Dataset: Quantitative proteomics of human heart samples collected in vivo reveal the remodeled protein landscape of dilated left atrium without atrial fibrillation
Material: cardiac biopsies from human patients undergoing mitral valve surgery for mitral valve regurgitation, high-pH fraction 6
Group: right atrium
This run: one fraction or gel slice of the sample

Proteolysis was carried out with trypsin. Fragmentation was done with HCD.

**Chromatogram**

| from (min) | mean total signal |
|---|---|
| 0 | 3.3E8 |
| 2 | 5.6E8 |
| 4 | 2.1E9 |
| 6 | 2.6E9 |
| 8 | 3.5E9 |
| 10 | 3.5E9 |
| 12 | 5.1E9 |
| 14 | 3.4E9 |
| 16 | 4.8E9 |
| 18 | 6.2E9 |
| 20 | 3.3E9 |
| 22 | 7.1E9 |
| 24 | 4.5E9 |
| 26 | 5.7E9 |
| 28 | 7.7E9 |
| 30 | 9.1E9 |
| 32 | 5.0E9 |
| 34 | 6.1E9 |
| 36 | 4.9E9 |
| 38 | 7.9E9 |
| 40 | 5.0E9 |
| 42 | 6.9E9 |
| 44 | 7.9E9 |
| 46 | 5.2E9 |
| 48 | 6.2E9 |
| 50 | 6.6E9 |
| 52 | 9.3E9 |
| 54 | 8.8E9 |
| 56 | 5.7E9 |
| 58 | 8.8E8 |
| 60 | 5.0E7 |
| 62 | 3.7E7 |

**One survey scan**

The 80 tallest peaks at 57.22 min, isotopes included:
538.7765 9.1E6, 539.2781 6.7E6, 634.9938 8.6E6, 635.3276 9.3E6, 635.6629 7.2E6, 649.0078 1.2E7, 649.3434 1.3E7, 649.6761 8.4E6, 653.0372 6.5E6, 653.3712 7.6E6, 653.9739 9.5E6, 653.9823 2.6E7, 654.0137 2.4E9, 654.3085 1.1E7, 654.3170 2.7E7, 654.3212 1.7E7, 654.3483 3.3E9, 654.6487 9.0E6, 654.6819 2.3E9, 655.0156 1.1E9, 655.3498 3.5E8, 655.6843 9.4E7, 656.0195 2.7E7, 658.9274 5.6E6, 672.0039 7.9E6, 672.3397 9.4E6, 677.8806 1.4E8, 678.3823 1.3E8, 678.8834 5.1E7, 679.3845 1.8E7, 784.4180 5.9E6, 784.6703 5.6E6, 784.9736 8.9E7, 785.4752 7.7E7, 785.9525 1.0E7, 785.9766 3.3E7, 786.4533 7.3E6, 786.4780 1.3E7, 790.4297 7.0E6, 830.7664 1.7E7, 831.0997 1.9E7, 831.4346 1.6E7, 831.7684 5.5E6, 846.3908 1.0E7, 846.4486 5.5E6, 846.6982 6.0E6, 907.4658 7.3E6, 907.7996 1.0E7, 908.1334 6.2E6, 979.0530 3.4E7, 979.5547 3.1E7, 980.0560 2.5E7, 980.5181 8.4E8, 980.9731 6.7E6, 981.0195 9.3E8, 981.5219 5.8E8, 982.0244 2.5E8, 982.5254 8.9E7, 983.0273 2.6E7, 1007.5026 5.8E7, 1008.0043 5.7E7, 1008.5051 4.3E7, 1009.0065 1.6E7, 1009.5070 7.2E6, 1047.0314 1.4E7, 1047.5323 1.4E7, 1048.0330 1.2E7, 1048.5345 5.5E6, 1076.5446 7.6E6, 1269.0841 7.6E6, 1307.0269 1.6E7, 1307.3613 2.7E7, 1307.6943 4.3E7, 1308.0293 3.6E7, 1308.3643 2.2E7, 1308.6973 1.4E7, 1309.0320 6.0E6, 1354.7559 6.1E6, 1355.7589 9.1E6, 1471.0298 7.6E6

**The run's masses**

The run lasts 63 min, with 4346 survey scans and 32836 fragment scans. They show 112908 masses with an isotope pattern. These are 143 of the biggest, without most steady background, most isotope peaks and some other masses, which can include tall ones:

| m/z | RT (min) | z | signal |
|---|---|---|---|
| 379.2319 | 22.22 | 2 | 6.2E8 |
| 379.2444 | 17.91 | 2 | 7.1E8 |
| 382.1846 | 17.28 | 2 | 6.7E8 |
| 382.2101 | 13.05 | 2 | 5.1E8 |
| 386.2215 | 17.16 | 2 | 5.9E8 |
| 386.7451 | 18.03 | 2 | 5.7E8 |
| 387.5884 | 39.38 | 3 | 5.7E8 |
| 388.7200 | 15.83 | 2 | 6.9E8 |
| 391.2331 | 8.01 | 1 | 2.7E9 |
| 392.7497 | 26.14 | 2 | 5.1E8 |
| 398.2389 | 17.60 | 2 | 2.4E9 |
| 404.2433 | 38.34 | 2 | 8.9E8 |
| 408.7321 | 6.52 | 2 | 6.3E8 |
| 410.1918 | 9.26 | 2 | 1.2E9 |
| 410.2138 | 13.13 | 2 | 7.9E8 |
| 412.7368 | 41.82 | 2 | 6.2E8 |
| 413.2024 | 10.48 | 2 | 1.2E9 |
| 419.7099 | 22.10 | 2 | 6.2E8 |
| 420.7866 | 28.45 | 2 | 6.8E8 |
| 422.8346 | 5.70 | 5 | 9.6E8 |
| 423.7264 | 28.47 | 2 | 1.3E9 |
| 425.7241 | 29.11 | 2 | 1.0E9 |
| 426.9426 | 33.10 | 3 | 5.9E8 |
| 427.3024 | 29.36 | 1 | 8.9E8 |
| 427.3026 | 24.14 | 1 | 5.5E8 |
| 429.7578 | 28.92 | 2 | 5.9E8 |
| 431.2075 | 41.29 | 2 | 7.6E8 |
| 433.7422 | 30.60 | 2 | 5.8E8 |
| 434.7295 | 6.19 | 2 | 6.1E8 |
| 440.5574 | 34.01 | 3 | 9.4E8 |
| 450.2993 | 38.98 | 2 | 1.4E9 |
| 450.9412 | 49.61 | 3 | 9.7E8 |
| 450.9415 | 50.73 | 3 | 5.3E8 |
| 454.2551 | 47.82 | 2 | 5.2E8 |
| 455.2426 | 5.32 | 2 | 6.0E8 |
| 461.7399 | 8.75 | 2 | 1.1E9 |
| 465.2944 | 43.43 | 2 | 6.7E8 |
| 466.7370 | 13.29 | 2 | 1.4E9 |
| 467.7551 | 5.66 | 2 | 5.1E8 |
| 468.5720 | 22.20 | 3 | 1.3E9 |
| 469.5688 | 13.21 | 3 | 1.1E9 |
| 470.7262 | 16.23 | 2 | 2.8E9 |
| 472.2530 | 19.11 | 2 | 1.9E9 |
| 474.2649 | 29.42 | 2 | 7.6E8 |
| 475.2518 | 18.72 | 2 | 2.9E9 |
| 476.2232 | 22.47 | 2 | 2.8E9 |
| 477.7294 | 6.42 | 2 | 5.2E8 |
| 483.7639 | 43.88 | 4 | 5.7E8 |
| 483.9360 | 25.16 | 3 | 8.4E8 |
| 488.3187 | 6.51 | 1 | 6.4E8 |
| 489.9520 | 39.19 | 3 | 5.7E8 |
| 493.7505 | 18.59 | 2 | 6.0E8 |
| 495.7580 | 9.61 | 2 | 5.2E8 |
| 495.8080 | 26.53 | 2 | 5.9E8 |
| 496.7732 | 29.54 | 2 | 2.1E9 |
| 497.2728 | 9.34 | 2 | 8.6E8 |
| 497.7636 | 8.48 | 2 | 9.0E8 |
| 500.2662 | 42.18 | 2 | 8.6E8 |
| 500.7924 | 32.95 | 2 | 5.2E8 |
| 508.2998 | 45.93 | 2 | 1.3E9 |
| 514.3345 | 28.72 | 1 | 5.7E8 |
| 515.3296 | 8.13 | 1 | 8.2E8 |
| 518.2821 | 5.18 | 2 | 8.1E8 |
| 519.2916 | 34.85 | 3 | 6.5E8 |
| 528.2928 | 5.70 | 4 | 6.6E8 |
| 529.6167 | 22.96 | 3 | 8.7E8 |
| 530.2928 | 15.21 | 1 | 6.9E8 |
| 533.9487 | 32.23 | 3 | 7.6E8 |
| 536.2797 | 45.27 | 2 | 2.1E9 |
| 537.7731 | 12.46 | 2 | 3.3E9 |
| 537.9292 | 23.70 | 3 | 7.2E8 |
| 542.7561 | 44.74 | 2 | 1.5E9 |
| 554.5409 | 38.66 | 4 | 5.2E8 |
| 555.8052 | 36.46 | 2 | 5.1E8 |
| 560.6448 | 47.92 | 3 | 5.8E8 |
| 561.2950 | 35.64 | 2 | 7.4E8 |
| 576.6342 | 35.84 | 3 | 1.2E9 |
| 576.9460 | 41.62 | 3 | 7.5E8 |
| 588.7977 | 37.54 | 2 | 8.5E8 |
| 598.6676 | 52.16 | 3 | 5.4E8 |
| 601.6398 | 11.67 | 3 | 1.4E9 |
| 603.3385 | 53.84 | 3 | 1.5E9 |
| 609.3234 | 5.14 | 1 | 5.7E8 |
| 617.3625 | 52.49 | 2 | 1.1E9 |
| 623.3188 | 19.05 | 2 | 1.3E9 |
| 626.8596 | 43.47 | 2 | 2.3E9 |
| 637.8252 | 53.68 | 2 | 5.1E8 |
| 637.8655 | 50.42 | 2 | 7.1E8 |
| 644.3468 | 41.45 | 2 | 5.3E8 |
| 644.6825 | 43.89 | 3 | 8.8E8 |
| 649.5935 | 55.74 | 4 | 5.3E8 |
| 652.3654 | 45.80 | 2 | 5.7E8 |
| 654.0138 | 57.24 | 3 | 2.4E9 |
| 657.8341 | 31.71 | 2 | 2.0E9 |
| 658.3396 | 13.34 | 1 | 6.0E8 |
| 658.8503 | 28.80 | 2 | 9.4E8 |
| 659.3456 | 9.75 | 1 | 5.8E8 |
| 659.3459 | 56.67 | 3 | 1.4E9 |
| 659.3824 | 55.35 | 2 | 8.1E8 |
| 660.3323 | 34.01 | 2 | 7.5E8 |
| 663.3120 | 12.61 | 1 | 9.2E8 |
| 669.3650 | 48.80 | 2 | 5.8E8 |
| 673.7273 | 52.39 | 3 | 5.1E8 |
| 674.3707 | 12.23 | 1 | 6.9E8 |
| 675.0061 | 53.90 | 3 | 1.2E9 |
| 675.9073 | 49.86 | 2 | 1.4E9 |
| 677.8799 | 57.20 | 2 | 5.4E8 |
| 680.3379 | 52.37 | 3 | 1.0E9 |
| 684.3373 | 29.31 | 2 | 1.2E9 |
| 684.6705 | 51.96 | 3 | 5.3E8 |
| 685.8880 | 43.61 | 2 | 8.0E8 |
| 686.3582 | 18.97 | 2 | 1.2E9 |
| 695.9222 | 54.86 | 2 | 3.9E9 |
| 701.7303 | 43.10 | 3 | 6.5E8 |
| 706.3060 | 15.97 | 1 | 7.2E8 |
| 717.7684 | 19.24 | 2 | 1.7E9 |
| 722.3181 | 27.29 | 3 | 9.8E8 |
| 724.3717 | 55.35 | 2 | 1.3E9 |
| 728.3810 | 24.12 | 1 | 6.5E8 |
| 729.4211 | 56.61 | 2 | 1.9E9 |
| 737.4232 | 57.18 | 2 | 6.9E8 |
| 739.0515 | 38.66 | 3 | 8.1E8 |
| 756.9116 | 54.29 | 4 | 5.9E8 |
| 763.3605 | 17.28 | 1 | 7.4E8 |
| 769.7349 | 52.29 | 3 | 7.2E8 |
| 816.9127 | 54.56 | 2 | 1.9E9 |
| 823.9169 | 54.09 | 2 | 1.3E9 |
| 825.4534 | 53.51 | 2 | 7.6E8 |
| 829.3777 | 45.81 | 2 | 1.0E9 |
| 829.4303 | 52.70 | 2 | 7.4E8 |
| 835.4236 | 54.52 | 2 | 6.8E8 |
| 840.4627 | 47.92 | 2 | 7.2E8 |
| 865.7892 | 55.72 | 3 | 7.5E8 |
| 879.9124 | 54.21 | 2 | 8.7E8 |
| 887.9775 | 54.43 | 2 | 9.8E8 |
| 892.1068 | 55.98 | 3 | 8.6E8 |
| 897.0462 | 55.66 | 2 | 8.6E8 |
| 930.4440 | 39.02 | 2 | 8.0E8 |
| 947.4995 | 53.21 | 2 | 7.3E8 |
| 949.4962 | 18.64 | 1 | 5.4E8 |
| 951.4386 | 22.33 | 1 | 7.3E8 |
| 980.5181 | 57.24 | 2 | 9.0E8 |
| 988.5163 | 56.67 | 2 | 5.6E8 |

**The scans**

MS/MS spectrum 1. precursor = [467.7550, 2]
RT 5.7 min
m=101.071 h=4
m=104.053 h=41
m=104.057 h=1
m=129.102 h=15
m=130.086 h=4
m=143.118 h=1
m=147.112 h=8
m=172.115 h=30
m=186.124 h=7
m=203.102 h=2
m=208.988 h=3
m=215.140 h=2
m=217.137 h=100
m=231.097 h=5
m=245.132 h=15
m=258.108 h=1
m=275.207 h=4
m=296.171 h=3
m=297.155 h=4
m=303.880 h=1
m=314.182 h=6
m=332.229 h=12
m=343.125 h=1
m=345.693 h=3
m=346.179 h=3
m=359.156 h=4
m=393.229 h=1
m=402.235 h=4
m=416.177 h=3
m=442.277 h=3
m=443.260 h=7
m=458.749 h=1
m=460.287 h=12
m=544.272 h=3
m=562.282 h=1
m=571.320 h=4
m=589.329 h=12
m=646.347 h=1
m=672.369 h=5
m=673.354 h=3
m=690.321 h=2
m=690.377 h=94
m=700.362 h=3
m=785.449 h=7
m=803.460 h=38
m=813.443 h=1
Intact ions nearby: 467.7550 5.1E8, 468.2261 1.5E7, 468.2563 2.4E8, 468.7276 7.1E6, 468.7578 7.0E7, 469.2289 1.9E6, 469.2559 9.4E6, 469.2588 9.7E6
Rank 1: MLTEQGKK
Estimated confidence: almost certain
Annotation:
101.071	imm Q
104.053	imm M
129.102	y1-18
130.086	y1-17
147.112	y1
186.124	int GK
203.102	int TE-28
215.140	int LT
217.137	a2
231.097	int TE
245.132	b2
258.108	int EQ
275.207	y2
314.182	int QGK
332.229	y3
345.693	y6^2+
346.179	b3
359.156	int TEQ
393.229	y7-18^2+
402.235	y7^2+
416.177	int TEQG
442.277	y4-18
443.260	y4-17
458.749	p-18^2+
460.287	y4
571.320	y5-18
589.329	y5
672.369	y6-18
673.354	y6-17
690.377	y6
785.449	y7-18
803.460	y7

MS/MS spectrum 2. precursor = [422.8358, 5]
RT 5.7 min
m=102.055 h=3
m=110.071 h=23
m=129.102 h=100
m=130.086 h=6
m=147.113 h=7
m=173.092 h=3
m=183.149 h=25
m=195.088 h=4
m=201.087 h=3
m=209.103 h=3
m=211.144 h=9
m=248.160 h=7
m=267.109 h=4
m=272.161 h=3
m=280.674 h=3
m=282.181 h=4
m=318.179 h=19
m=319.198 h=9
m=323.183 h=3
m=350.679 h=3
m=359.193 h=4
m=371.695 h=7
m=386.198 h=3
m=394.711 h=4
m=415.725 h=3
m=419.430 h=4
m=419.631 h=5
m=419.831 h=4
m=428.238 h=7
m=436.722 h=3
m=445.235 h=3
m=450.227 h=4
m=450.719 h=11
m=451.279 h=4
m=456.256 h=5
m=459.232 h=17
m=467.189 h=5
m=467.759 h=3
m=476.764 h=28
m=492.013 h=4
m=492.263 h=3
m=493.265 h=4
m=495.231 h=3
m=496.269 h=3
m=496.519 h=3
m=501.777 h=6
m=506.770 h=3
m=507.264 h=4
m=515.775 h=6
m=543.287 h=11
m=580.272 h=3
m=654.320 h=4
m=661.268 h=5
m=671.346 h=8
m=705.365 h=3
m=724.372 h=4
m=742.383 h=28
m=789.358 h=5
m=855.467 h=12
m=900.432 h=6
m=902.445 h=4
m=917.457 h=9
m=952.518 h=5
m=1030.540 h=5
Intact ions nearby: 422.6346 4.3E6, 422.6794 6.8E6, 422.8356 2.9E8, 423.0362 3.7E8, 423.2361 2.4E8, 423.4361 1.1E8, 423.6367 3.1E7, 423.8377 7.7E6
Rank 1: KKGHHEAEIKPLAQSHATK
Estimated confidence: more likely than not
Could also be: KKGHHEAELKPLAQSHATK (less likely)
These differ only by I and L, which have the same mass.
Annotation (top candidate):
102.055	imm E
110.071	imm H
129.102	b2^2+
130.086	y1-17
147.113	y1
173.092	int AT
183.149	int PL-28
195.088	int GH
201.087	int EA
209.103	int HA
211.144	int PL
248.160	y2
267.109	int HE
282.181	int PLA
318.179	y9^3+
319.198	y3
323.183	int KGH
350.679	b6-17^2+
359.193	b6^2+
371.695	y7^2+
386.198	b7-17^2+
394.711	b7^2+
419.430	p-17^5+
419.631	p-17^5+ isotope
419.831	p-17^5+ 2nd isotope
428.238	y8^2+
450.227	b8-18^2+
450.719	b8-17^2+
451.279	b4
456.256	y4
459.232	b8^2+
467.189	int HEAE
467.759	y9-18^2+
476.764	y9^2+
506.770	b9-18^2+
507.264	b9-17^2+
515.775	b9^2+
543.287	y5
654.320	y6-17
671.346	y6
724.372	y7-18
742.383	y7
855.467	y8
900.432	b8-17
917.457	b8
952.518	y9
1030.540	b9

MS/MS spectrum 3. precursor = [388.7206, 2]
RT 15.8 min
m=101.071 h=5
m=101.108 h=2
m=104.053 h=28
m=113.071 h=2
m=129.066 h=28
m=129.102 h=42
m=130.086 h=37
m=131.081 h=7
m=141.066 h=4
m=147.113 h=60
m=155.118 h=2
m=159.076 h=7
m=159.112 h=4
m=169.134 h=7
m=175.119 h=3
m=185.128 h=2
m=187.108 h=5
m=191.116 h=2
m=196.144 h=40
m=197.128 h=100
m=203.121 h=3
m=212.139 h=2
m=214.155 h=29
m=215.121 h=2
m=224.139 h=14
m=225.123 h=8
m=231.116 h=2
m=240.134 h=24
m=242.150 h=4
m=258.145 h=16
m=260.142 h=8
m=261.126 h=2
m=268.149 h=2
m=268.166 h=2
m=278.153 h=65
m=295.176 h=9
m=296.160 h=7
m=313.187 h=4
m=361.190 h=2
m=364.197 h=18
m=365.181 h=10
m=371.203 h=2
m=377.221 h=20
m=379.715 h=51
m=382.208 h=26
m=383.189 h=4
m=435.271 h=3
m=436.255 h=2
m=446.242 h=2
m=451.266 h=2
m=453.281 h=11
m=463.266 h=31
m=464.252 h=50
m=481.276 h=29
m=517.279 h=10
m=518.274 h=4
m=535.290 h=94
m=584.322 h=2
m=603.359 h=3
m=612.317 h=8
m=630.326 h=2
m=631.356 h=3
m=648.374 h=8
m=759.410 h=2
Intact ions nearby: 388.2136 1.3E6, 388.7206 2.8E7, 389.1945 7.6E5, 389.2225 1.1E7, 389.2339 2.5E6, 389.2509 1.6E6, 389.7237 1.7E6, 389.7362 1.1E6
Rank 1: QIASVMK
Estimated confidence: almost certain
Annotation:
101.071	a1
101.108	imm K
104.053	imm M
129.102	y1-18
130.086	y1-17
131.081	int AS-28
141.066	int AS-18
147.113	y1
159.076	int AS
159.112	int SV-28
185.128	int IA
187.108	int SV
203.121	int VM-28
214.155	a2
224.139	b2-18
225.123	b2-17
231.116	int VM
240.134	int ASV-18
242.150	b2
258.145	int ASV
260.142	y2-18
261.126	y2-17
268.149	y5^2+
278.153	y2
295.176	b3-18
296.160	b3-17
313.187	b3
377.221	y3
379.715	p-18^2+
382.208	b4-18
383.189	b4-17
446.242	y4-18
464.252	y4
481.276	b5-18
517.279	y5-18
535.290	y5
612.317	b6-18
630.326	b6
648.374	y6

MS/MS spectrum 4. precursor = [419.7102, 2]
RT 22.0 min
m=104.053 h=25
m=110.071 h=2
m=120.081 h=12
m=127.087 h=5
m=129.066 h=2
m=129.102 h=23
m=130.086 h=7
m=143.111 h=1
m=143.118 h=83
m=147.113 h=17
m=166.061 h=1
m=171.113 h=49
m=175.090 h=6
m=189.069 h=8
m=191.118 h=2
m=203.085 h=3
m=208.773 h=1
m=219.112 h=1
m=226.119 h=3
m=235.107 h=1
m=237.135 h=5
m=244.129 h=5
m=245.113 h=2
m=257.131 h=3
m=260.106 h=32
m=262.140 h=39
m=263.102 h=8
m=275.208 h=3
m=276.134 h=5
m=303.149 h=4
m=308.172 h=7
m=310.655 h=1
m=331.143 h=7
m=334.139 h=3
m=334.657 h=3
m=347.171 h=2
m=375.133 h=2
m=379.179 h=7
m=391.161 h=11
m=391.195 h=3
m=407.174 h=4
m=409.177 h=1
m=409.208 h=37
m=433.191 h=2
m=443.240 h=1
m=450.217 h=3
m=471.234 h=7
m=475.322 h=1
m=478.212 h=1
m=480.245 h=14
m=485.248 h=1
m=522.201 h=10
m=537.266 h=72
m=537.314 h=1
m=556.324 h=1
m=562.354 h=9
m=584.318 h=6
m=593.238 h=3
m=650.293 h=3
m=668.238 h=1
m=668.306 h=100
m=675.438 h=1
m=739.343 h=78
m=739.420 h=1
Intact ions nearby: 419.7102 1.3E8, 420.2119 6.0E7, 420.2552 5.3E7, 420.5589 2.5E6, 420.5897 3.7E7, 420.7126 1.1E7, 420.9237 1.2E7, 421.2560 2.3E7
Rank 1: VAMGAFDK
Estimated confidence: almost certain
Annotation:
104.053	imm M
120.081	imm F
129.066	int GA
129.102	y1-18
130.086	y1-17
143.118	a2
147.113	y1
171.113	b2
175.090	int AM-28
189.069	int MG
191.118	int AF-28
203.085	int AM
219.112	int AF
235.107	int FD-28
244.129	y2-18
245.113	y2-17
260.106	int AMG
262.140	y2
263.102	int FD
276.134	int GAF
331.143	int AMGA
334.139	int AFD
334.657	y6^2+
391.161	int GAFD
391.195	y3-18
407.174	int MGAF
409.208	y3
480.245	y4
537.266	y5
650.293	y6-18
668.306	y6
739.343	y7

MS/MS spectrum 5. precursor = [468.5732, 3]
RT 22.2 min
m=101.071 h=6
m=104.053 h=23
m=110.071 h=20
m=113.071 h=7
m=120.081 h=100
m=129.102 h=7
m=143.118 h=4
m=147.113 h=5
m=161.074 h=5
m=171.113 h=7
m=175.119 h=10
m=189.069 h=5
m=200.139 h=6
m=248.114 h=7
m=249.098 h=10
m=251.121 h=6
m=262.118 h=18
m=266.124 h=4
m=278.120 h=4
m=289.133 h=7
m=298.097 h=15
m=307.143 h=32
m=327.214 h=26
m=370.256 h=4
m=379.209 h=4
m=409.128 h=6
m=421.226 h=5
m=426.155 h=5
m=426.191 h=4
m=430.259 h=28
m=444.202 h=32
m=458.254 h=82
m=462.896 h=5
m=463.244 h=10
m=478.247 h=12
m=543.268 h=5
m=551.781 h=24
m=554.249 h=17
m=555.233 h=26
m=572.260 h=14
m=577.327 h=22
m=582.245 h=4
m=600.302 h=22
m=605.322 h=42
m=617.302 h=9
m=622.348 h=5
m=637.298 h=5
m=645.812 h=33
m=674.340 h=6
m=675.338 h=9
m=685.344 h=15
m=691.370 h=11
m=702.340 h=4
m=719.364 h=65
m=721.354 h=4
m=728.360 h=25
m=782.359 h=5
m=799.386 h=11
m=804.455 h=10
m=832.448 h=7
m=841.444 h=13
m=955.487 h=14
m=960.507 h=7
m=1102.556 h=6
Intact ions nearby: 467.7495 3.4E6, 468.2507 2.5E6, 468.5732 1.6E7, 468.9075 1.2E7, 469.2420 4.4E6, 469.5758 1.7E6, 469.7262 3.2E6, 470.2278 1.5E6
Rank 1: RLGMFNIQHC[Carbamidomethyl]K
Estimated confidence: almost certain
Annotation:
101.071	imm Q
104.053	imm M
110.071	imm H
120.081	imm F
129.102	y1-18
143.118	int LG-28
147.113	y1
161.074	int GM-28
171.113	int LG
189.069	int GM
262.118	int FN
266.124	int QH
278.120	y4-17^2+
289.133	y2-18
298.097	int HC[Carbamidomethyl]
307.143	y2
327.214	b3
379.209	int IQH
426.155	int QHC[Carbamidomethyl]
426.191	y3-18
430.259	a4
444.202	y3
458.254	b4
462.896	p-17^3+
554.249	y4-18
555.233	y4-17
572.260	y4
577.327	a5
605.322	b5
685.344	y5
691.370	a6
702.340	b6-17
719.364	b6
782.359	y6-17
799.386	y6
804.455	a7
832.448	b7
960.507	b8

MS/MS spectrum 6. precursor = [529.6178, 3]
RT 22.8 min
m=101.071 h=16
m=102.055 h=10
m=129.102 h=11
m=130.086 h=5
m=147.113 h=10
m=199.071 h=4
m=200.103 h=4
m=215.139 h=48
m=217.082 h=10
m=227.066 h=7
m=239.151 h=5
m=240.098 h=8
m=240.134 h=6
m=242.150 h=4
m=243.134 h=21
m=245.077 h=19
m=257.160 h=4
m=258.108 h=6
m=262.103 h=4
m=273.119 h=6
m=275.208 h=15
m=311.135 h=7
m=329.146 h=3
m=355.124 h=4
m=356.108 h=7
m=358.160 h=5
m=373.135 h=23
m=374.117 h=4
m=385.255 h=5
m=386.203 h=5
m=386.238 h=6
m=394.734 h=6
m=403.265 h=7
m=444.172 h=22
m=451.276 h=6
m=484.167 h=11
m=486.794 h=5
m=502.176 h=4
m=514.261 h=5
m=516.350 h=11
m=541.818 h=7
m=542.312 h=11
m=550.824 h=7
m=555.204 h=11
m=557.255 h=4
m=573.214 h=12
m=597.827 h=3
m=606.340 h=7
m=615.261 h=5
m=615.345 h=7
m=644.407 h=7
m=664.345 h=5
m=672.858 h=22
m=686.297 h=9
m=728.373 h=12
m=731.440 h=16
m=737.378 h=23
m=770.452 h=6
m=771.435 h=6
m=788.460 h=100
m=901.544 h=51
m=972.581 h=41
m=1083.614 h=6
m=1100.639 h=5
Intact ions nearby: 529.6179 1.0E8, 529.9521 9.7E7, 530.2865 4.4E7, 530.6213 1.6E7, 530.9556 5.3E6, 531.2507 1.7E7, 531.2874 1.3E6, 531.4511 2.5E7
Rank 1: IEDEQALGSQLQKK
Estimated confidence: almost certain
Annotation:
101.071	imm Q
102.055	imm E
129.102	y1-18
130.086	y1-17
147.113	y1
200.103	int QA
215.139	a2
217.082	int ED-28
227.066	int ED-18
240.098	int EQ-18
242.150	int QL
243.134	b2
245.077	int ED
257.160	int QK
258.108	int EQ
273.119	int GSQ
275.208	y2
311.135	int EQA-18
329.146	int EQA
355.124	int DEQ-18
356.108	int EDE-18
358.160	b3
373.135	int DEQ
374.117	int EDE
385.255	y3-18
386.203	int LGSQ
386.238	y3-17
394.734	y7^2+
403.265	y3
444.172	int DEQA
451.276	y8^2+
486.794	y9^2+
502.176	int EDEQ
516.350	y4
541.818	y10-18^2+
542.312	y10-17^2+
550.824	y10^2+
606.340	y11-18^2+
615.261	b5
615.345	y11^2+
644.407	y5
664.345	y12-17^2+
672.858	y12^2+
686.297	b6
728.373	y13-18^2+
731.440	y6
737.378	y13^2+
770.452	y7-18
771.435	y7-17
788.460	y7
901.544	y8
972.581	y9
1083.614	y10-17
1100.639	y10

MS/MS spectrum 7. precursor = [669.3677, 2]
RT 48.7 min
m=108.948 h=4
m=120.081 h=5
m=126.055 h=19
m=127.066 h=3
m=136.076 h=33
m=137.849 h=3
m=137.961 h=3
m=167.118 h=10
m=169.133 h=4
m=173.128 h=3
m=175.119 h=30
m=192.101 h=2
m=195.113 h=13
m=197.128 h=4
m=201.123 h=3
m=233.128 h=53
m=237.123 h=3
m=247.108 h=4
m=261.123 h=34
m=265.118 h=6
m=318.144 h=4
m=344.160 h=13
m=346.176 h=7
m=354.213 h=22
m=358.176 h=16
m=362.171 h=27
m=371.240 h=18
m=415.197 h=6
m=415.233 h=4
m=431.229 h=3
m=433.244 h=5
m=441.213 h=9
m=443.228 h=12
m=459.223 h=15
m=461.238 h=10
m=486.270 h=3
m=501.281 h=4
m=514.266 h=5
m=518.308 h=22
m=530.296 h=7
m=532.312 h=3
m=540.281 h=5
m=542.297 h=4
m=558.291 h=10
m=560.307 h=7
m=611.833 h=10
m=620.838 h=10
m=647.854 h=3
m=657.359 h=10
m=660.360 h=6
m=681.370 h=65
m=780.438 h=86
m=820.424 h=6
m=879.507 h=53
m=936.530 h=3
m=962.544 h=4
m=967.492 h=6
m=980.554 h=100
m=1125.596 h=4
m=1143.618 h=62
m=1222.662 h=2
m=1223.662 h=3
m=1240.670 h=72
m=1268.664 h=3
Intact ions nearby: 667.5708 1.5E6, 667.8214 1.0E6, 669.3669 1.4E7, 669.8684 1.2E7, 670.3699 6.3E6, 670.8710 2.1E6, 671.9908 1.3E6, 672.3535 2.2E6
Rank 1: PPYTVVYFPVR
Estimated confidence: almost certain
Annotation:
120.081	imm F
136.076	imm Y
167.118	a2
169.133	int PV-28
173.128	int TV-28
175.119	y1
195.113	b2
197.128	int PV
201.123	int TV
233.128	int PY-28
237.123	int YT-28
247.108	int YT-18
261.123	int PY
265.118	int YT
344.160	int PYT-18
354.213	y3-17
358.176	b3
362.171	int PYT
371.240	y3
431.229	a4
441.213	b4-18
459.223	b4
461.238	int PYTV
501.281	y4-17
518.308	y4
530.296	a5
540.281	b5-18
558.291	b5
560.307	int PYTVV
611.833	y10-18^2+
620.838	y10^2+
657.359	b6
660.360	p-18^2+
681.370	y5
780.438	y6
820.424	b7
879.507	y7
962.544	y8-18
967.492	b8
980.554	y8
1143.618	y9
1222.662	y10-18
1223.662	y10-18 isotope
1240.670	y10

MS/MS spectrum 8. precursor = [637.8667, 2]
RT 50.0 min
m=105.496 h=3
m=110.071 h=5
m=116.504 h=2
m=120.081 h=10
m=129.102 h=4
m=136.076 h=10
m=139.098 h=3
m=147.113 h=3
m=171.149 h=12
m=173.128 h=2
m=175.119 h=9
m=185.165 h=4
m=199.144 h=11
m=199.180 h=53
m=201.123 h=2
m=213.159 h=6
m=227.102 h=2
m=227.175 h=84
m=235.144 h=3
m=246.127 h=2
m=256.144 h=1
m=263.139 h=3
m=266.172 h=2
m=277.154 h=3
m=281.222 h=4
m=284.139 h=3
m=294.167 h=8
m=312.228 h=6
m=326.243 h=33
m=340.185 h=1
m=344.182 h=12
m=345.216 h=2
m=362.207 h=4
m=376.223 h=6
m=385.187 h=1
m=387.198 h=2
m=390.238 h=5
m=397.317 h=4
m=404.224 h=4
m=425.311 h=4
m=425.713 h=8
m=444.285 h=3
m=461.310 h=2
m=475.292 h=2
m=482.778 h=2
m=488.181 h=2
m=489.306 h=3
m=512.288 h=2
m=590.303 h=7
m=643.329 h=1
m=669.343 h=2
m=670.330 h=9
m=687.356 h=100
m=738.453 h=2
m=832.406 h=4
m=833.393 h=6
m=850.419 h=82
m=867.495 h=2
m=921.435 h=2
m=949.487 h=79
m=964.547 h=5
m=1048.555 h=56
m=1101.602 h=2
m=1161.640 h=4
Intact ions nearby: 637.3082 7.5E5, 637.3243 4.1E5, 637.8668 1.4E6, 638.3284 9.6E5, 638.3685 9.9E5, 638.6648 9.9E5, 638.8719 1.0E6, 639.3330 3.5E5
Rank 1: LLVVYPWTQR
Estimated confidence: almost certain
Annotation:
136.076	imm Y
171.149	int VV-28
175.119	y1
185.165	int LV-28
199.144	int VV
199.180	a2
213.159	int LV
227.175	b2
235.144	int VY-28
256.144	int PW-28
263.139	int VY
284.139	int PW
312.228	int LVV
326.243	b3
344.182	y5^2+
362.207	int VVY
385.187	int PWT
387.198	y3-17
397.317	a4
404.224	y3
425.311	b4
425.713	y6^2+
475.292	int LVVY
590.303	y4
669.343	y5-18
670.330	y5-17
687.356	y5
832.406	y6-18
833.393	y6-17
850.419	y6
949.487	y7
1048.555	y8
1161.640	y9

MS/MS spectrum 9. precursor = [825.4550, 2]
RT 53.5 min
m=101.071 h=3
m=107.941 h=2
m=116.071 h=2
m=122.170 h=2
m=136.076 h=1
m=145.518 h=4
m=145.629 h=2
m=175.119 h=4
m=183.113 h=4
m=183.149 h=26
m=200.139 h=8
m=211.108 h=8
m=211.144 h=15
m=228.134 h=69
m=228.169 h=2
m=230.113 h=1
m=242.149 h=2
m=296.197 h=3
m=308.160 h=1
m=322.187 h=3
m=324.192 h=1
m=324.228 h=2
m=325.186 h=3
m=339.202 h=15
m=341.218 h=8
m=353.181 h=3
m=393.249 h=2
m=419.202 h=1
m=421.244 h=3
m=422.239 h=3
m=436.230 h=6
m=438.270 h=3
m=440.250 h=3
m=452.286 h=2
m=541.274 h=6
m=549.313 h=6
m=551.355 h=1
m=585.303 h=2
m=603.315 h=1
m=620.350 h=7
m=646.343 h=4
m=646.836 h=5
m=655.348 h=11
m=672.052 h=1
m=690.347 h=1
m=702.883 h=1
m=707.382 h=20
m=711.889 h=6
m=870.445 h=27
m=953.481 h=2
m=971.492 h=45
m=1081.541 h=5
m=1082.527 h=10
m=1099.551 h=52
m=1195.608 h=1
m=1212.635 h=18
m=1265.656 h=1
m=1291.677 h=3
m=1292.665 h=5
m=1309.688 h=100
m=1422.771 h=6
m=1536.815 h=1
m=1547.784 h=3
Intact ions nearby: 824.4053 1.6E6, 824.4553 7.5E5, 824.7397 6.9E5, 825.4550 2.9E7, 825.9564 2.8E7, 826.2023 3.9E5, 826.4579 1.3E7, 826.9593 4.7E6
Rank 1: INLPIQTYSALNFR
Estimated confidence: almost certain
Annotation:
101.071	imm Q
136.076	imm Y
175.119	y1
183.149	int LP-28
200.139	a2
211.108	b2-17
211.144	int LP
228.134	b2
230.113	int QT
242.149	int IQ
322.187	y2
324.192	b3-17
324.228	int LPI
325.186	int NLP
339.202	int PIQ
341.218	b3
419.202	y3-17
421.244	b4-17
436.230	y3
438.270	b4
440.250	int PIQT
452.286	int LPIQ
541.274	y9-18^2+
549.313	y4
551.355	b5
603.315	int PIQTY
620.350	y5
646.343	y11-18^2+
646.836	y11-17^2+
655.348	y11^2+
690.347	int PIQTYS
702.883	y12-18^2+
707.382	y6
711.889	y12^2+
870.445	y7
953.481	y8-18
971.492	y8
1081.541	y9-18
1082.527	y9-17
1099.551	y9
1195.608	y10-17
1212.635	y10
1291.677	y11-18
1292.665	y11-17
1309.688	y11
1422.771	y12
1536.815	y13

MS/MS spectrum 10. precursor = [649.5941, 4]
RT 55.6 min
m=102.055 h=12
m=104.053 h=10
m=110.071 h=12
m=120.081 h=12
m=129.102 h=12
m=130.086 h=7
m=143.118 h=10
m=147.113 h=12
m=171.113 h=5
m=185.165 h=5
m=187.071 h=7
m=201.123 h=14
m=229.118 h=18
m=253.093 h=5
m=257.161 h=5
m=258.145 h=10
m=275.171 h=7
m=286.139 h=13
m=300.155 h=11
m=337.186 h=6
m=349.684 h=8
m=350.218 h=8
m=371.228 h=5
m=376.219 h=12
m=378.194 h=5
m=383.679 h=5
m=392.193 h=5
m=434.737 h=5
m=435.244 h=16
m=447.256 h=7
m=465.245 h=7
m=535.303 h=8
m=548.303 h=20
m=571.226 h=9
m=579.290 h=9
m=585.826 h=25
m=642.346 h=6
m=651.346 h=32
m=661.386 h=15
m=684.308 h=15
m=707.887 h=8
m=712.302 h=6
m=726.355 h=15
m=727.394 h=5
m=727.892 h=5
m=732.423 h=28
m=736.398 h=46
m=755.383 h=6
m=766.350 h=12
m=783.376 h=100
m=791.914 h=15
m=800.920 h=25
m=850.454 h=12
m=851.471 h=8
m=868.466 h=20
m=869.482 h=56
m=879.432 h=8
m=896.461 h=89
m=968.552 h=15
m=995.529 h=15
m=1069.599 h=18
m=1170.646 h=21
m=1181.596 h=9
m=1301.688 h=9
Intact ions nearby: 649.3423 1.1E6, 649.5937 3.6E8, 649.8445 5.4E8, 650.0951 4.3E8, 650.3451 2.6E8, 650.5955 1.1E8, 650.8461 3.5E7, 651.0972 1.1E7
Rank 1: VIHDNFGIVEGLMTTVHAITATQK
Estimated confidence: almost certain
Annotation:
102.055	imm E
104.053	imm M
110.071	imm H
120.081	imm F
129.102	y1-18
130.086	y1-17
143.118	int GI-28
147.113	y1
171.113	int GI
185.165	a2
187.071	int EG
201.123	int TV
229.118	int VE
253.093	int HD
257.161	y2-18
258.145	y2-17
275.171	y2
286.139	int VEG
300.155	int EGL
350.218	b3
376.219	y3
383.679	b7-17^2+
392.193	b7^2+
435.244	y8^2+
447.256	y4
465.245	b4
535.303	y10^2+
548.303	y5
579.290	b5
585.826	y11^2+
642.346	y12-18^2+
651.346	y12^2+
661.386	y6
707.887	y13^2+
726.355	b6
727.394	y14-18^2+
727.892	y14-17^2+
732.423	y7
736.398	y14^2+
755.383	a7
766.350	b7-17
783.376	b7
791.914	y15-18^2+
800.920	y15^2+
850.454	y16^2+
851.471	y8-18
868.466	a8
869.482	y8
879.432	b8-17
896.461	b8
968.552	y9
995.529	b9
1069.599	y10
1170.646	y11
1181.596	b11
1301.688	y12

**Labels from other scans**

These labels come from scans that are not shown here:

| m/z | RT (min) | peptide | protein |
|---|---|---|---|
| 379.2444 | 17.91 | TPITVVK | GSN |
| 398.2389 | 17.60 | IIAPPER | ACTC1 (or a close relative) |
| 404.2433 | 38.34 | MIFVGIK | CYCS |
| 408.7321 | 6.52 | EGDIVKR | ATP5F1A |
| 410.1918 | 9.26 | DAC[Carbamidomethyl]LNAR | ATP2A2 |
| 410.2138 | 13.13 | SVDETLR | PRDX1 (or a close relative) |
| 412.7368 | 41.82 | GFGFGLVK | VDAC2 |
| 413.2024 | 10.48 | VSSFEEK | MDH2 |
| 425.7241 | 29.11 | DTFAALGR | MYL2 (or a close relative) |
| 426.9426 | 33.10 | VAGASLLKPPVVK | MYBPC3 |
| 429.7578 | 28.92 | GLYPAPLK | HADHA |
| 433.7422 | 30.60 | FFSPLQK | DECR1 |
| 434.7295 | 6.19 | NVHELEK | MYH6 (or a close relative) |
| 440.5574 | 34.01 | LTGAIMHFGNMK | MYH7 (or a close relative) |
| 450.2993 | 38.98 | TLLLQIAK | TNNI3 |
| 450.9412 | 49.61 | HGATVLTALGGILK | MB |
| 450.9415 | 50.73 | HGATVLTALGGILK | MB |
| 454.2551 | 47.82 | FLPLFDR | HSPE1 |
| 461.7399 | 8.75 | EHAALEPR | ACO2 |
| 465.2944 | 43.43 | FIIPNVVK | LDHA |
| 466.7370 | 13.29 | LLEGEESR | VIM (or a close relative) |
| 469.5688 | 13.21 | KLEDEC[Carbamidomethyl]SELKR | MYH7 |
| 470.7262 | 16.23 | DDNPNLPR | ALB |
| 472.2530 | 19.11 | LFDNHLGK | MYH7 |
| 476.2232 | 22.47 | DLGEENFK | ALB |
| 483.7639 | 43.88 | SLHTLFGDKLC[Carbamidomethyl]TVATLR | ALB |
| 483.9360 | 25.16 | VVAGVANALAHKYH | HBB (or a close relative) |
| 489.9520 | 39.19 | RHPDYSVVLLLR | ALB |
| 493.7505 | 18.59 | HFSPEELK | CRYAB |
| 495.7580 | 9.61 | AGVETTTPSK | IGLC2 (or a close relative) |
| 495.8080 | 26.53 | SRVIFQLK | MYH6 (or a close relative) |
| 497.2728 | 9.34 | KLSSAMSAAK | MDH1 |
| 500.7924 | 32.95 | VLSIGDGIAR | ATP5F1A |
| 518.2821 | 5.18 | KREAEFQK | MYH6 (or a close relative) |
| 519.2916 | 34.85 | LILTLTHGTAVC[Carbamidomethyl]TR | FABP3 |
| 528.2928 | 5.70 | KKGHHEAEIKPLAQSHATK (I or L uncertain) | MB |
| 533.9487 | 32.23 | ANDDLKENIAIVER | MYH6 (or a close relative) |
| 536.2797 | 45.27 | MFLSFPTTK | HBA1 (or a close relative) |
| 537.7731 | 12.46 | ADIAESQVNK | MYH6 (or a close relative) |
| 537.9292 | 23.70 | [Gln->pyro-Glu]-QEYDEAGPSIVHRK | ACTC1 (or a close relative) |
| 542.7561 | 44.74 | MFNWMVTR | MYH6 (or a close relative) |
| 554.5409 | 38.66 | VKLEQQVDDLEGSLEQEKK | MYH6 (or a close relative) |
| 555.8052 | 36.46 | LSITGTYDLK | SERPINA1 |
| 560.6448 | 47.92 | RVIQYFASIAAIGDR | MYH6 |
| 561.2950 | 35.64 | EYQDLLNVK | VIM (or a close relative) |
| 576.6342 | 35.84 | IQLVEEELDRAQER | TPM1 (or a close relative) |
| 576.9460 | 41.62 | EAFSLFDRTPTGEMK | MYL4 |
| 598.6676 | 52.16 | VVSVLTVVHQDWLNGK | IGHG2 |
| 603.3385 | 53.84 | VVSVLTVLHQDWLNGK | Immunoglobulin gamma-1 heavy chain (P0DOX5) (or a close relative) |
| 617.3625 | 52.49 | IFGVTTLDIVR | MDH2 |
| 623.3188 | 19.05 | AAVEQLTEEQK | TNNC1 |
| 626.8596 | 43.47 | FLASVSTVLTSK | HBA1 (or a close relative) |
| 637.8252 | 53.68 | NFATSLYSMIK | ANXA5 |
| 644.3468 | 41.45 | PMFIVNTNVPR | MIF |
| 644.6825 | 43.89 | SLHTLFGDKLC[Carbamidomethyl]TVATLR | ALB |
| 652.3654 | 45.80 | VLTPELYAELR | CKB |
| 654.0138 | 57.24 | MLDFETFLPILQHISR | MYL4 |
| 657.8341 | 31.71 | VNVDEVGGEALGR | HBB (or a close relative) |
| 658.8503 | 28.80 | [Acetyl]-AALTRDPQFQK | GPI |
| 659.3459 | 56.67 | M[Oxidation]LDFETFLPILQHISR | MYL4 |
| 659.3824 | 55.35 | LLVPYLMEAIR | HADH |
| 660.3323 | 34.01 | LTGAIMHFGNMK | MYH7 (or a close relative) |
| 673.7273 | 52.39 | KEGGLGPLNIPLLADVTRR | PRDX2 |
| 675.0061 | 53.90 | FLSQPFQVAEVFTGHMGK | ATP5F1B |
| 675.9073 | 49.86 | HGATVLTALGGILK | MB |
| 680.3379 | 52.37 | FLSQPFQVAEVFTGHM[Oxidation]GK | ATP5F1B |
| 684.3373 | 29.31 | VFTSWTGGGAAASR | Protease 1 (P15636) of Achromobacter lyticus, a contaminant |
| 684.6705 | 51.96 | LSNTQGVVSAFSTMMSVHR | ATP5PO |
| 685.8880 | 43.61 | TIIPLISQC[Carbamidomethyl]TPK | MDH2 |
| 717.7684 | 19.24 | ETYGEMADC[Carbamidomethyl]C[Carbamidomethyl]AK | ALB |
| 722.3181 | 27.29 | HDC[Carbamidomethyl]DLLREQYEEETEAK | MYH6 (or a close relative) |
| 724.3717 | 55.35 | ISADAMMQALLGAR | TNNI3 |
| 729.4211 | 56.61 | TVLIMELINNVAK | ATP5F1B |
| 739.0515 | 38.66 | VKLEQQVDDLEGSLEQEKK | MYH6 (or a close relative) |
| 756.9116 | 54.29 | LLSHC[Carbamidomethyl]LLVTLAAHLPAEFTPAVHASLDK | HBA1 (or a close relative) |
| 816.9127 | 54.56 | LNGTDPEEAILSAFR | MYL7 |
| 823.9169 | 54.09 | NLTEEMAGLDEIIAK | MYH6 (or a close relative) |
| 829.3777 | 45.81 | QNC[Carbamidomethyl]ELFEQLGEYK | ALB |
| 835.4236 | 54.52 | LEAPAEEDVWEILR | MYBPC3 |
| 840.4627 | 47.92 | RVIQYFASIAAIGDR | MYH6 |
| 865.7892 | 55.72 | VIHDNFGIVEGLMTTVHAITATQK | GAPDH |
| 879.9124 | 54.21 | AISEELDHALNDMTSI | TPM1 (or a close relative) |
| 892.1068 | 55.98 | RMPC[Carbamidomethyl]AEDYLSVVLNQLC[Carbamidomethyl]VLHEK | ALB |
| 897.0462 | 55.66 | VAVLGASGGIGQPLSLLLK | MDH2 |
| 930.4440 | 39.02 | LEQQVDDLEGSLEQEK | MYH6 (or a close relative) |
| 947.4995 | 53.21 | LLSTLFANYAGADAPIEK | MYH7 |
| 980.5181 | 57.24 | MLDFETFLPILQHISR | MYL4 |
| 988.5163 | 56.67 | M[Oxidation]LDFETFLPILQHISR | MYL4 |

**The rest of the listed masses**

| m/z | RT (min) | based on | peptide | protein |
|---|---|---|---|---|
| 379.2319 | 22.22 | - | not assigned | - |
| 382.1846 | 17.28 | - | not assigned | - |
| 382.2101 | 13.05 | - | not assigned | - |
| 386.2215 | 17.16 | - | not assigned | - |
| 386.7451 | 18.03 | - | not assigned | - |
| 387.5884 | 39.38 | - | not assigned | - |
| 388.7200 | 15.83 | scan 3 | QIASVMK | GOT1 |
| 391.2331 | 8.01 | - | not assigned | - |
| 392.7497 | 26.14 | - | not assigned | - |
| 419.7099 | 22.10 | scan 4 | VAMGAFDK | ACADM |
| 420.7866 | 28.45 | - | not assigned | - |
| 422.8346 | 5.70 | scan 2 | KKGHHEAEIKPLAQSHATK (I or L uncertain) | MB |
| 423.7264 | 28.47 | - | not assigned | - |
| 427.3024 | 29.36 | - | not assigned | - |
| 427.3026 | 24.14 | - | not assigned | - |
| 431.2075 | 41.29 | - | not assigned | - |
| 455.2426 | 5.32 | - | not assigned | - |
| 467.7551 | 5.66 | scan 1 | MLTEQGKK | NNT |
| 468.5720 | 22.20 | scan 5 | RLGMFNIQHC[Carbamidomethyl]K | SERPINA1 |
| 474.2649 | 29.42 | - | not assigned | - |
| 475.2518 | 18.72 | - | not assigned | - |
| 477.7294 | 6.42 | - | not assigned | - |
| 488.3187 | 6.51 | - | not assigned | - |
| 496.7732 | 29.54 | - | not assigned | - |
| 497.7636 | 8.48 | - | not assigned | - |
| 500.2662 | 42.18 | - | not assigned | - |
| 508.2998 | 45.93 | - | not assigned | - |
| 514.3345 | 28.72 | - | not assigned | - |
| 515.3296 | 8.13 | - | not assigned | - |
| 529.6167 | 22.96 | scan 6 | IEDEQALGSQLQKK | MYH7 |
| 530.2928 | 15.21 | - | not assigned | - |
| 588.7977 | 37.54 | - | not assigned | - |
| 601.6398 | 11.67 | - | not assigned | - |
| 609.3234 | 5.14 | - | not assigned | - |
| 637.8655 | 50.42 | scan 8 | LLVVYPWTQR | HBB (or a close relative) |
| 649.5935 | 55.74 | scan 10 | VIHDNFGIVEGLMTTVHAITATQK | GAPDH |
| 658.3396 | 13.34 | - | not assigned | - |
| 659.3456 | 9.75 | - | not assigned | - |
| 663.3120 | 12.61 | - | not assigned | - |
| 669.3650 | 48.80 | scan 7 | PPYTVVYFPVR | GSTP1 |
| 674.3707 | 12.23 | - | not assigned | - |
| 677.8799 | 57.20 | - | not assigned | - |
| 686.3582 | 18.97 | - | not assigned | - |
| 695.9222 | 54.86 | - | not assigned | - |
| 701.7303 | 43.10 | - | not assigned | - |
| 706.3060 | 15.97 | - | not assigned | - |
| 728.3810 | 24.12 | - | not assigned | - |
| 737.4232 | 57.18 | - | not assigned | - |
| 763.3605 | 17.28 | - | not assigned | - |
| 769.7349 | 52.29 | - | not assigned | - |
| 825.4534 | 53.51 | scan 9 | INLPIQTYSALNFR | DES |
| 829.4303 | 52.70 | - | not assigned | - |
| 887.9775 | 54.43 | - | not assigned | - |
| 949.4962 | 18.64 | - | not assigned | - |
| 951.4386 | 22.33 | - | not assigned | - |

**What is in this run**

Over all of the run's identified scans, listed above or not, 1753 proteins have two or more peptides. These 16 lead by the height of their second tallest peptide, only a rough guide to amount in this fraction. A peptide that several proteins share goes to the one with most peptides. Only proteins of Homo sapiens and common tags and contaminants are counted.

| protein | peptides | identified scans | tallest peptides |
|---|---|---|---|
| Albumin (ALB, P02768) | 82 | 335 | 2.8E9 2.8E9 1.8E9 |
| Actin, alpha cardiac muscle 1 (ACTC1, P68032) (or a close relative) | 35 | 127 | 2.6E9 2.4E9 7.3E8 |
| Hemoglobin subunit alpha (HBA1, P69905) | 16 | 82 | 2.3E9 2.1E9 5.9E8 |
| Myosin-6 (MYH6, P13533) | 223 | 653 | 3.3E9 1.5E9 1.3E9 |
| Troponin I, cardiac muscle (TNNI3, P19429) | 17 | 60 | 1.4E9 1.3E9 3.5E8 |
| ATP synthase F(1) complex subunit beta, mitochondrial (ATP5F1B, P06576) | 20 | 61 | 1.9E9 1.2E9 7.1E8 |
| Myosin-7 (MYH7, P12883) | 66 | 205 | 1.9E9 1.1E9 9.4E8 |
| Malate dehydrogenase, mitochondrial (MDH2, P40926) | 17 | 36 | 1.2E9 1.1E9 9.1E8 |
| Myoglobin (MB, P02144) | 27 | 125 | 1.4E9 9.6E8 5.3E8 |
| Tropomyosin alpha-1 chain (TPM1, P09493) | 43 | 124 | 1.2E9 8.7E8 5.5E8 |
| Malate dehydrogenase, cytoplasmic (MDH1, P40925) | 9 | 24 | 1.1E9 8.6E8 2.3E8 |
| Hemoglobin subunit beta (HBB, P68871) | 17 | 66 | 2.0E9 8.4E8 7.1E8 |
| Myosin light chain 4 (MYL4, P12829) | 20 | 51 | 2.4E9 7.5E8 1.0E8 |
| Vimentin (VIM, P08670) | 36 | 60 | 1.4E9 7.4E8 3.9E8 |
| Fatty acid-binding protein, heart (FABP3, P05413) | 10 | 59 | 1.2E9 6.5E8 1.2E8 |
| ATP synthase F(1) complex subunit alpha, mitochondrial (ATP5F1A, P25705) | 31 | 87 | 6.5E8 6.3E8 5.2E8 |